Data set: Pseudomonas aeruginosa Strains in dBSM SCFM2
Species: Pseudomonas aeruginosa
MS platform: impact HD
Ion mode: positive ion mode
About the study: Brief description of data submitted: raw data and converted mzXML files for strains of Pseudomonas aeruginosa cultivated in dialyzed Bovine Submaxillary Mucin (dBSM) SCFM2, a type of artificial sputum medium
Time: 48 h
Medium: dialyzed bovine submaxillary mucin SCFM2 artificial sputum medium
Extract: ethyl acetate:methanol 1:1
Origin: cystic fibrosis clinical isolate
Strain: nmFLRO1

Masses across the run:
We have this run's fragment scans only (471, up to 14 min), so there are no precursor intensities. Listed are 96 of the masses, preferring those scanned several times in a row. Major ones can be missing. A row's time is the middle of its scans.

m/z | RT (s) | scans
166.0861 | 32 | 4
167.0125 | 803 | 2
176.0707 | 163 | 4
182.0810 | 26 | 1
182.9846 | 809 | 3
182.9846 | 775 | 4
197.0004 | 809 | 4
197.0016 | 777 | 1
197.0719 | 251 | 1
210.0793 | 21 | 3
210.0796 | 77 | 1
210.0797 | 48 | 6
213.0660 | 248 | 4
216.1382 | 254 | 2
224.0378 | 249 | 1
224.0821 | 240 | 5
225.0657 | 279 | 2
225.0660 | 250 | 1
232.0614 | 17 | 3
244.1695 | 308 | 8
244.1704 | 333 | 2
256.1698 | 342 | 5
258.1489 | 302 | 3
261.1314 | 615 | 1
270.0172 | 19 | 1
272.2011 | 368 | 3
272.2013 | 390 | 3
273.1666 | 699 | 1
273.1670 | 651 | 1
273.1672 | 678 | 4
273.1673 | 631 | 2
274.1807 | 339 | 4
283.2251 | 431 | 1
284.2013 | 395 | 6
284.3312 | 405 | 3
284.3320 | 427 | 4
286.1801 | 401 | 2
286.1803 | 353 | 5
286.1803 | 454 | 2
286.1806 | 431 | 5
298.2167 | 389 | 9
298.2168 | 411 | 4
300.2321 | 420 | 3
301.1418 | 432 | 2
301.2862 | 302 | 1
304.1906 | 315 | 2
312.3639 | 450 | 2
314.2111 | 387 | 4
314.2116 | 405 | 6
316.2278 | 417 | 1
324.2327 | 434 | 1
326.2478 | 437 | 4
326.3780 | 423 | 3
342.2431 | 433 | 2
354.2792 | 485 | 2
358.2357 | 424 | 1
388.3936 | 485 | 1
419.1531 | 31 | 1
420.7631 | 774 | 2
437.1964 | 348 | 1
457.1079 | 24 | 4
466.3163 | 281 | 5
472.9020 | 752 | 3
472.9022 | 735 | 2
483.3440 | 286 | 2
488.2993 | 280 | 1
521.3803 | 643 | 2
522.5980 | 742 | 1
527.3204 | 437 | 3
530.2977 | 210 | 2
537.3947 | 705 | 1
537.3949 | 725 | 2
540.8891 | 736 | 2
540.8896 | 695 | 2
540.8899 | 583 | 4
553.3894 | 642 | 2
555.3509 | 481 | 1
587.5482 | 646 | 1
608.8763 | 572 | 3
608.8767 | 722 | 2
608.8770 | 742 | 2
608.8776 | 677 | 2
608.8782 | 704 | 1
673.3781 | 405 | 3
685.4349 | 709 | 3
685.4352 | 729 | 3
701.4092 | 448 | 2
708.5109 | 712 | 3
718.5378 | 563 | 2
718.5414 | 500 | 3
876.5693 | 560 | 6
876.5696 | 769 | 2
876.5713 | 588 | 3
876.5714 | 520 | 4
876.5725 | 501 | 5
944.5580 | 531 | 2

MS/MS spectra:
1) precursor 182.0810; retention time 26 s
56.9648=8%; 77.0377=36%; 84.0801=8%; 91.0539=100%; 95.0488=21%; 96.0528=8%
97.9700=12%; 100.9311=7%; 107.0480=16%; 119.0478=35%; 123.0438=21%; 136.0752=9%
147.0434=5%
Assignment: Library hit: Tyrosine; C9H11NO3; [M+H]+; C(=O)(O)C(N)Cc1ccc(O)cc1. (Organic acids and derivatives / Carboxylic acids and derivatives).
Peaks:
  147.0434 C9H7O2+ loss of H2O + NH3
  136.0752 C8H10NO+ tyrosine immonium
  123.0438 C7H7O2+ loss of C2H5NO
  107.0480 C7H7O+ hydroxybenzyl
  95.0488 C6H7O+ from *c1ccc(O)cc1
  91.0539 C7H7+ benzyl/tropylium
  77.0377 C6H5+ phenyl

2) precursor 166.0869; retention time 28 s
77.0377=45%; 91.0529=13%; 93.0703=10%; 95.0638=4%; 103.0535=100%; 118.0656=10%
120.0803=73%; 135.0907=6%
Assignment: Phenylalanine, C9H11NO2, [M+H]+, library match (level 2). SMILES NC(Cc1ccccc1)C(=O)O. Compound class: Carboxylic acids and derivatives.
Peaks:
  120.0803 C8H10N+ phenylalanine immonium
  118.0656 C8H8N+ loss of CH4O2
  103.0535 C8H7+ loss of CH5NO2
  93.0703 C7H9+ from *Cc1ccccc1
  77.0377 C6H5+ phenyl

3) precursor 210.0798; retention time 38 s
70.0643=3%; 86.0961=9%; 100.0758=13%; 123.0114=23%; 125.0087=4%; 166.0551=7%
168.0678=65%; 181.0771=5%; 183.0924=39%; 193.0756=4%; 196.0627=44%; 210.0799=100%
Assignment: Best structure, with high confidence: 3[N-Morpholino]propane sulfonic acid, O=S(=O)(O)CCCN1CCOCC1 (C7H15NO4S, [M+H]+). (p = 0.97). Likely class: Oxazinanes.
Peaks:
  210.0799 precursor
  196.0627 C6H14NO4S+ loss of CH2
  168.0678 C5H14NO3S+ loss of C2H2O
  123.0114 C3H7O3S+ loss of C4H9NO
  100.0758 C5H10NO+ methylene-morpholinium
  86.0961 C5H12N+
  70.0643 C4H8N+
Structure candidates for C7H15NO4S [M+H]+, most likely first:
  3[N-Morpholino]propane sulfonic acid, O=S(=O)(O)CCCN1CCOCC1, p=97%
  not listed, p=3%

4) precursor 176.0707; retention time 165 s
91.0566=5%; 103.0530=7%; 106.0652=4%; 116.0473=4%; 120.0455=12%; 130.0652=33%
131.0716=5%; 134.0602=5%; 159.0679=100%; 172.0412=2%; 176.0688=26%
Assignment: Ion C10H10NO2+, likely [M+H]+ of C10H9NO2; structure open. (p = 0.97). Likely class: Quinolines and derivatives.
Peaks:
  176.0688 precursor
  159.0679 C10H9NO+•
  134.0602 C8H8NO+ loss of C2H2O
  130.0652 C9H8N+ loss of CH2O2
  106.0652 C7H8N+ loss of C3H2O2
Structure candidates for C10H9NO2 [M+H]+, most likely first:
  1-hydroxy-2-methylquinolin-4-one, Cc1cc(=O)c2ccccc2n1O, p=46%
  not listed, p=54%

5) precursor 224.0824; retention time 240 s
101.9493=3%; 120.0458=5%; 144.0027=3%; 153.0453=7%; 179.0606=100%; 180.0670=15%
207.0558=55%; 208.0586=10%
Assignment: Best structure, with high confidence: phenazine-1-carboxamide, NC(=O)c1cccc2nc3ccccc3nc12 (C13H9N3O, [M+H]+). (p = 0.93). Likely class: Diazanaphthalenes.
Peaks:
  207.0558 C13H7N2O+ loss of NH3
  180.0670 C12H8N2+•
  179.0606 C12H7N2+ loss of CH3NO
Structure candidates for C13H9N3O [M+H]+, most likely first:
  phenazine-1-carboxamide, NC(=O)c1cccc2nc3ccccc3nc12, p=93%
  not listed, p=7%

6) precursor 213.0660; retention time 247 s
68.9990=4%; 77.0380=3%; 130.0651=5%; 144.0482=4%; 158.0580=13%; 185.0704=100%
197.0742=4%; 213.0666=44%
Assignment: Likely 2-Amino-3H-phenoxazin-3-one, Nc1cc2nc3ccccc3oc-2cc1=O (C12H8N2O2, [M+H]+). (p = 0.89). Likely class: Benzoxazines.
Peaks:
  213.0666 precursor
  185.0704 C11H9N2O+ loss of CO
  130.0651 C9H8N+ loss of C3HNO2
Structure candidates for C12H8N2O2 [M+H]+, most likely first:
  2-Amino-3H-phenoxazin-3-one, Nc1cc2nc3ccccc3oc-2cc1=O, p=89%
  not listed, p=11%

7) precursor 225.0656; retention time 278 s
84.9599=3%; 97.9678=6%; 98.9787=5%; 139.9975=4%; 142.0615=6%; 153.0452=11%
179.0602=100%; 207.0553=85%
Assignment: Best structure, with high confidence: phenazine-1-carboxylic acid, O=C(O)c1cccc2nc3ccccc3nc12 (C13H8N2O2, [M+H]+). (p = 0.93). Likely class: Diazanaphthalenes.
Peaks:
  207.0553 C13H7N2O+ loss of H2O
  179.0602 C12H7N2+ loss of CH2O2
Structure candidates for C13H8N2O2 [M+H]+, most likely first:
  phenazine-1-carboxylic acid, O=C(O)c1cccc2nc3ccccc3nc12, p=93%
  not listed, p=7%

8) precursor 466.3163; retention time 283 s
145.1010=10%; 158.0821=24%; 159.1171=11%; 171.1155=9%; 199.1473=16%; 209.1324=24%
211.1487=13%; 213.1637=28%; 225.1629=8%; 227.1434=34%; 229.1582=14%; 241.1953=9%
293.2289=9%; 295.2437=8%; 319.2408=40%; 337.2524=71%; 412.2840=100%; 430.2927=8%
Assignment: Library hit: glycocholic acid; C26H43NO6; [M+H]+; C12(C)CCC(O)CC1CC(O)C1C2CC(O)C2(C)C(C(C)CCC(=O)NCC(=O)O)CCC12. Belongs to Steroids and steroid derivatives.
Peaks:
  412.2840 C26H38NO3+ loss of 3 H2O
  337.2524 C24H33O+
  319.2408 C24H31+
  241.1953 C18H25+
  229.1582 C16H21O+
  227.1434 C16H19O+
  225.1629 C17H21+
  213.1637 C16H21+
  211.1487 C16H19+
  209.1324 C16H17+
  199.1473 C15H19+
  159.1171 C12H15+
  145.1010 C11H13+

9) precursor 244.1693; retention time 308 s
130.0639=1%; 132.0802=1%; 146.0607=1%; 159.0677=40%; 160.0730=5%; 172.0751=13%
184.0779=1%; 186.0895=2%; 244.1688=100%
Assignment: Best structure, with high confidence: HHQ, CCCCCCCc1cc(=O)c2ccccc2[nH]1 (C16H21NO, [M+H]+). (p = 1.00). Likely class: Quinolines and derivatives.
Peaks:
  244.1688 precursor
  172.0751 C11H10NO+ from *CCc1cc(=O)c2ccccc2[nH]1
  159.0677 C10H9NO+•
Structure candidates for C16H21NO [M+H]+, most likely first:
  HHQ, CCCCCCCc1cc(=O)c2ccccc2[nH]1, p=100%
  not listed, p=0%

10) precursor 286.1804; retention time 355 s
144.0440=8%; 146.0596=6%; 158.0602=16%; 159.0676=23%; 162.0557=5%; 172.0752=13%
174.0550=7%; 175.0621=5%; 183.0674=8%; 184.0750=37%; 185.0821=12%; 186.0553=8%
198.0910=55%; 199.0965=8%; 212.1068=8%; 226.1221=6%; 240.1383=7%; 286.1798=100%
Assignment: Level 2: C18H23NO2 | [M+H]+ | CCCCCC=CCc1c(C)c(O)c2ccccc2[n+]1[O-].
Peaks:
  286.1798 precursor
  240.1383 C16H18NO+ loss of C2H6O
  226.1221 C15H16NO+ loss of C3H8O
  212.1068 C14H14NO+ loss of C4H10O
  198.0910 C13H12NO+ loss of C5H12O
  186.0553 C11H8NO2+
  184.0750 C12H10NO+
  183.0674 C12H9NO+•
  174.0550 C10H8NO2+ from *c1c(C)c(O)c2ccccc2[n+]1[O-]
  172.0752 C11H10NO+
  162.0557 C9H8NO2+
  159.0676 C10H9NO+•
  158.0602 C10H8NO+
  146.0596 C9H8NO+
  144.0440 C9H6NO+

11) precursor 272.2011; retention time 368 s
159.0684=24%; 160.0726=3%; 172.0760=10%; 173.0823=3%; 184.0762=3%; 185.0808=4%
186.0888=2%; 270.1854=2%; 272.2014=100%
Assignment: [M+H]+ of C18H25NO; best candidate, uncertain: 2-Nonylquinolin-4(1h)-One, CCCCCCCCCc1cc(=O)c2ccccc2[nH]1. (p = 0.65). Likely class: Quinolines and derivatives.
Peaks:
  272.2014 precursor
  172.0760 C11H10NO+
  159.0684 C10H9NO+•
Structure candidates for C18H25NO [M+H]+, most likely first:
  2-Nonylquinolin-4(1h)-One, CCCCCCCCCc1cc(=O)c2ccccc2[nH]1, p=65%
  3-methyl-2-octyl-1H-quinolin-4-one, CCCCCCCCc1[nH]c2ccccc2c(=O)c1C, p=4%
  not listed, p=31%

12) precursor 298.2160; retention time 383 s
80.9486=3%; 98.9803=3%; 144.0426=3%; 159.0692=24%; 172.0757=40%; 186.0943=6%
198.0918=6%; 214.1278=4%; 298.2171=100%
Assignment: Ion C20H28NO+, likely [M+H]+ of C20H27NO; structure open. (p = 0.88). Likely class: Quinolines and derivatives. A better scan would help confirm this.
Peaks:
  298.2171 precursor
  198.0918 C13H12NO+
  172.0757 C11H10NO+
Structure candidates for C20H27NO [M+H]+, most likely first:
  2-[(Z)-undec-4-enyl]-1H-quinolin-4-one, CCCCCCC=CCCCc1cc(=O)c2ccccc2[nH]1, p=17%
  not listed, p=83%

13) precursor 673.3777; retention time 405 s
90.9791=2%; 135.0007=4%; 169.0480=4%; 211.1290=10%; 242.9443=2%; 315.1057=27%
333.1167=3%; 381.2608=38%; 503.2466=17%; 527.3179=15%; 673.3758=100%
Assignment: [M+Na]+ of C32H58O13; a weak lead is Rha-Rha-C10-C10, CCCCCCCC(CC(=O)O)OC(=O)CC(CCCCCCC)OC1OC(C)C(O)C(O)C1OC1OC(C)C(O)C(O)C1O or something close to it. (p = 0.65). Likely class: Fatty Acyls.
Peaks:
  673.3758 precursor
  527.3179 C26H48NaO9+
  381.2608 C20H38NaO5+
  333.1167 C14H21O9+
  315.1057 C12H20NaO8+
  90.9791 C3NaO2+

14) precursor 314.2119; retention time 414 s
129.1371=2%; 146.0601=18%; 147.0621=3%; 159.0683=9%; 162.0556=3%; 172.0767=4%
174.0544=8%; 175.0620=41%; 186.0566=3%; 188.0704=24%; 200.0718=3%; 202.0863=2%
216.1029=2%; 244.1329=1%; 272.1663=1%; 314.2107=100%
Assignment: Ion C20H28NO2+, likely [M+H]+ of C20H27NO2; structure open. (p = 0.98). Likely class: Quinolines and derivatives.
Peaks:
  314.2107 precursor
  202.0863 C12H12NO2+
  188.0704 C11H10NO2+
  175.0620 C10H9NO2+•
  174.0544 C10H8NO2+
  162.0556 C9H8NO2+
  159.0683 C10H9NO+•
  146.0601 C9H8NO+
Structure candidates for C20H27NO2 [M+H]+, most likely first:
  1-hydroxy-2-[(Z)-undec-4-enyl]quinolin-4-one, CCCCCCC=CCCCc1cc(=O)c2ccccc2n1O, p=22%
  CCCCCCC=CCCCc1[nH]c2ccccc2c(=O)c1O (in silico), p=3%
  not listed, p=75%

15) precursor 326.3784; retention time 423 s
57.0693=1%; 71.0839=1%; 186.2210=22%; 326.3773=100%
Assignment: [M]+ of C22H48N; probably Didecyl-dimethylammonium, CCCCCCCCCC[N+](C)(C)CCCCCCCCCC or a near isomer. (p = 0.88). Likely class: Organonitrogen compounds.
Peaks:
  326.3773 precursor
  186.2210 C12H28N+

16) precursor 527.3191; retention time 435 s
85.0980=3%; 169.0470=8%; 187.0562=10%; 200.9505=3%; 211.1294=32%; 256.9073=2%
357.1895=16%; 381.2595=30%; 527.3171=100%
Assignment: [M+Na]+ of C26H48O9; probably Rha-C10-C10, CCCCCCCC(CC(=O)O)OC(=O)CC(CCCCCCC)OC1OC(C)C(O)C(O)C1O or a near isomer. (p = 0.79). Likely class: Fatty Acyls.
Peaks:
  527.3171 precursor
  381.2595 C20H38NaO5+
  357.1895 C18H29O7+
  211.1294 C10H20NaO3+
  169.0470 C6H10NaO4+

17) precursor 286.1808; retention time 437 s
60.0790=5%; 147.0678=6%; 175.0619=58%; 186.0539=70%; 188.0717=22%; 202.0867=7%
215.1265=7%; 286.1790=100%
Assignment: Ion C18H24NO2+, likely [M+H]+ of C18H23NO2; structure open. (p = 0.94). Likely class: Quinolines and derivatives.
Peaks:
  286.1790 precursor
  202.0867 C12H12NO2+ loss of C6H12
  186.0539 C11H8NO2+
  175.0619 C10H9NO2+•

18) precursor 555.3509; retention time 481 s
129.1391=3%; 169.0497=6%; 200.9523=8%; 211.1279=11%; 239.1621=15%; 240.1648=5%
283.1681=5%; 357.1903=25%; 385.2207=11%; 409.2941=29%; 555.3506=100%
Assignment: [M+Na]+ of C28H52O9; a weak lead is CCCCCCCCCC(CC(=O)O)OC(=O)CC(CCCCCCC)OC1OC(C)C(O)C(O)C1O or something close to it. (p = 0.52). Likely class: Fatty Acyls.
Peaks:
  555.3506 precursor
  409.2941 C24H41O5+
  385.2207 C20H33O7+
  357.1903 C18H29O7+
  283.1681 C19H23O2+
  239.1621 C12H24NaO3+
  169.0497 C8H9O4+
Structure candidates for C28H52O9 [M+Na]+, most likely first:
  CCCCCCCCCC(CC(=O)O)OC(=O)CC(CCCCCCC)OC1OC(C)C(O)C(O)C1O, p=35%
  CCCCCCCCCC(CC(=O)OC(CCCCCCC)CC(=O)O)OC1OC(C)C(O)C(O)C1O, p=5%
  not listed, p=60%

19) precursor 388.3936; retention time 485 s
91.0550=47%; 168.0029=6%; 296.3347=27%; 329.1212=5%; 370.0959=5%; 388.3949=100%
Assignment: [M]+ of C27H50N; probably N-Benzyldimethylstearyl ammonium, CCCCCCCCCCCCCCCCCC[N+](C)(C)Cc1ccccc1 or a near isomer. (p = 0.84). Likely class: Benzene and substituted derivatives. A better scan would help confirm this.
Peaks:
  388.3949 precursor
  91.0550 C7H7+
Structure candidates for C27H50N [M]+, most likely first:
  N-Benzyldimethylstearyl ammonium, CCCCCCCCCCCCCCCCCC[N+](C)(C)Cc1ccccc1, p=40%
  benzyl-methyl-octyl-undecylazanium, CCCCCCCCCCC[N+](C)(CCCCCCCC)Cc1ccccc1, p=15%
  benzyl-(2-ethylhexadecyl)-dimethylazanium, CCCCCCCCCCCCCCC(CC)C[N+](C)(C)Cc1ccccc1, p=4%
  not listed, p=41%

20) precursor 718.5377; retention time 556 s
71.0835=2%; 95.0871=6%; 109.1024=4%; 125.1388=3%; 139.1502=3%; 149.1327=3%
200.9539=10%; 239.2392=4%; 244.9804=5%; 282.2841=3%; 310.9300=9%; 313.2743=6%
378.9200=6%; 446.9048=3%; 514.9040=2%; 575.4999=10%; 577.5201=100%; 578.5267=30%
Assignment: PE 34:1, C39H76NO8P, [M+H]+; phosphatidylethanolamine by its class-specific fragments.
Peaks:
  578.5267 C33H73NO4P+
  577.5201 C37H69O4+
  313.2743 C19H37O3+

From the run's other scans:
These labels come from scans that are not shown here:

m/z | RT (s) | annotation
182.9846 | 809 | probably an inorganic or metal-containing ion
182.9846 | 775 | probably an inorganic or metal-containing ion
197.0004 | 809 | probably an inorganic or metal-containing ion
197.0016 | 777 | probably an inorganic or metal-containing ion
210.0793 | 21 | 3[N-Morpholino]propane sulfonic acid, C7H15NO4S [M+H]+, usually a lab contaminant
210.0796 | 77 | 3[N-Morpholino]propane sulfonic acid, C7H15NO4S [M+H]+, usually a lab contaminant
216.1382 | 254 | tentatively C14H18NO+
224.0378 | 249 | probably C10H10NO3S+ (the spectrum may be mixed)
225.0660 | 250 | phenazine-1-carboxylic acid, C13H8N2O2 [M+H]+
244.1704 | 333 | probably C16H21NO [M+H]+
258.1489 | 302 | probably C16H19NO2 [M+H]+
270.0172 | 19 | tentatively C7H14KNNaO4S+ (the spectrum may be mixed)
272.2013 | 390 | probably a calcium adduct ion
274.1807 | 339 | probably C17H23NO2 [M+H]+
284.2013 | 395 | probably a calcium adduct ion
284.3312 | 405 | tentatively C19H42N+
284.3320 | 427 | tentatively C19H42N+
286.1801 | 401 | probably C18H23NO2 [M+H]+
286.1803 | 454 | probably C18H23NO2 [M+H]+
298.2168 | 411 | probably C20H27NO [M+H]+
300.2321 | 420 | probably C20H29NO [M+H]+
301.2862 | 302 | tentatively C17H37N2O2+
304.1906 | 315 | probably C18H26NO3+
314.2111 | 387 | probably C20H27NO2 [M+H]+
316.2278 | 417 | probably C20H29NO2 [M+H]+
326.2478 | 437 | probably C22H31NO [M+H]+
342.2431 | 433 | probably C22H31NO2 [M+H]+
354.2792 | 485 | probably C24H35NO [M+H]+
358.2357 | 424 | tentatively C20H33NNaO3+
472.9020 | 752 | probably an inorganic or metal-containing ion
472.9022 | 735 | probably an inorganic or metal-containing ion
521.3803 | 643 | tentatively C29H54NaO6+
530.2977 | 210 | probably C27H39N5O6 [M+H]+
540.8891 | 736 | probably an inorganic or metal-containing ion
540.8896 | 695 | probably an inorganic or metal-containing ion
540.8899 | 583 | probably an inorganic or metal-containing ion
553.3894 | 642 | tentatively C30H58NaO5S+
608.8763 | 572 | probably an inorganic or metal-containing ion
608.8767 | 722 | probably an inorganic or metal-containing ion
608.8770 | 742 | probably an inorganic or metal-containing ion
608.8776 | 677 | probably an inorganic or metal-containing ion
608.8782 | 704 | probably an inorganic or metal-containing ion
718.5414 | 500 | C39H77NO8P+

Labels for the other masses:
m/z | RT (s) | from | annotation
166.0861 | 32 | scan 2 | putatively Phenylalanine, C9H11NO2 [M+H]+
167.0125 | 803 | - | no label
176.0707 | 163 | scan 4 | probably C10H9NO2 [M+H]+
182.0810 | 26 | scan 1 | putatively Tyrosine, C9H11NO3 [M+H]+
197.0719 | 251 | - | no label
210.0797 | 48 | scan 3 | 3[N-Morpholino]propane sulfonic acid, C7H15NO4S [M+H]+, usually a lab contaminant
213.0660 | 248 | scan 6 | likely 2-Amino-3H-phenoxazin-3-one, C12H8N2O2 [M+H]+
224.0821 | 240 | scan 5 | phenazine-1-carboxamide, C13H9N3O [M+H]+
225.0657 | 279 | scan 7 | phenazine-1-carboxylic acid, C13H8N2O2 [M+H]+
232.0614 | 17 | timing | probably [M+Na]+ of the molecule that gives 210.0793 (3[N-Morpholino]propane sulfonic acid), usually a lab contaminant
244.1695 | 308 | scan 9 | HHQ, C16H21NO [M+H]+
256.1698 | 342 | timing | probably [M+H-H2O]+ of the molecule that gives 274.1807 (C17H23NO2)
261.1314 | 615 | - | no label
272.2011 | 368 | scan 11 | tentatively 2-Nonylquinolin-4(1h)-One, C18H25NO [M+H]+
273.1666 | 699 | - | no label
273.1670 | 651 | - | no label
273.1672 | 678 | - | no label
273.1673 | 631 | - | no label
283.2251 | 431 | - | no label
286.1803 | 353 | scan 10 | putatively CCCCCC=CCc1c(C)c(O)c2ccccc2[n+]1[O-], C18H23NO2 [M+H]+
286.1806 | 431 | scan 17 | probably C18H23NO2 [M+H]+
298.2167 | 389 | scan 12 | probably C20H27NO [M+H]+
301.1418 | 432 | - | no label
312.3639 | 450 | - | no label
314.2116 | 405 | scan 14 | probably C20H27NO2 [M+H]+
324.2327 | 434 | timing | probably [M+H-H2O]+ of the molecule that gives 342.2431 (C22H31NO2)
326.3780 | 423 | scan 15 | likely Didecyl-dimethylammonium or an isomer, C22H48N [M]+, usually a lab contaminant
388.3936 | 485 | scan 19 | likely N-Benzyldimethylstearyl ammonium or an isomer, C27H50N [M]+, usually a lab contaminant
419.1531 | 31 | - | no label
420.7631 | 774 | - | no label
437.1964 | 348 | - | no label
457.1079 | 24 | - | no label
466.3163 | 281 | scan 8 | putatively glycocholic acid, C26H43NO6 [M+H]+
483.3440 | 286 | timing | probably [M+NH4]+ of the molecule that gives 466.3163 (putatively glycocholic acid)
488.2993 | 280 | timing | probably [M+Na]+ of the molecule that gives 466.3163 (putatively glycocholic acid)
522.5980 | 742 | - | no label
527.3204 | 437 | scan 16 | likely Rha-C10-C10 or an isomer, C26H48O9 [M+Na]+
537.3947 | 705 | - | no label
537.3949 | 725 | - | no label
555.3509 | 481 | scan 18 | tentatively CCCCCCCCCC(CC(=O)O)OC(=O)CC(CCCCCCC)OC1OC(C)C(O)C(O)C1O or an isomer, C28H52O9 [M+Na]+
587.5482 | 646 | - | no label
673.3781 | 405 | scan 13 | tentatively Rha-Rha-C10-C10 or an isomer, C32H58O13 [M+Na]+
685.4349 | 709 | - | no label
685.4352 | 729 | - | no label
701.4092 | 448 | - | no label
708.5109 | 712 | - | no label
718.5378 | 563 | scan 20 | PE 34:1, C39H76NO8P [M+H]+
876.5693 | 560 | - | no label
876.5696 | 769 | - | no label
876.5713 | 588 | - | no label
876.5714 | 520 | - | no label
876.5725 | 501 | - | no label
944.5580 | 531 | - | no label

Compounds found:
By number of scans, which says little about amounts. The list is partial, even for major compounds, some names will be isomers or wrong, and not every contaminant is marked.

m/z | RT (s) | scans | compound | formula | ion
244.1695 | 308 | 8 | HHQ | C16H21NO | [M+H]+
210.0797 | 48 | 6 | 3[N-Morpholino]propane sulfonic acid, usually a lab contaminant | C7H15NO4S | [M+H]+
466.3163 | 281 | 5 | putatively glycocholic acid | C26H43NO6 | [M+H]+
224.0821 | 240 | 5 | phenazine-1-carboxamide | C13H9N3O | [M+H]+
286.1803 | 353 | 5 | putatively CCCCCC=CCc1c(C)c(O)c2ccccc2[n+]1[O-] | C18H23NO2 | [M+H]+
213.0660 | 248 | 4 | likely 2-Amino-3H-phenoxazin-3-one | C12H8N2O2 | [M+H]+
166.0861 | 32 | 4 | putatively Phenylalanine | C9H11NO2 | [M+H]+
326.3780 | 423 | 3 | likely Didecyl-dimethylammonium or an isomer, usually a lab contaminant | C22H48N | [M]+
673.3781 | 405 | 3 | tentatively Rha-Rha-C10-C10 or an isomer | C32H58O13 | [M+Na]+
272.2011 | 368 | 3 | tentatively 2-Nonylquinolin-4(1h)-One | C18H25NO | [M+H]+
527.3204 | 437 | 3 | likely Rha-C10-C10 or an isomer | C26H48O9 | [M+Na]+
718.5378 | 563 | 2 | PE 34:1 | C39H76NO8P | [M+H]+
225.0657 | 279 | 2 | phenazine-1-carboxylic acid | C13H8N2O2 | [M+H]+
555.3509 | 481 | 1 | tentatively CCCCCCCCCC(CC(=O)O)OC(=O)CC(CCCCCCC)OC1OC(C)C(O)C(O)C1O or an isomer | C28H52O9 | [M+Na]+
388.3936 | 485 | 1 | likely N-Benzyldimethylstearyl ammonium or an isomer, usually a lab contaminant | C27H50N | [M]+
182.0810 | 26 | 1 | putatively Tyrosine | C9H11NO3 | [M+H]+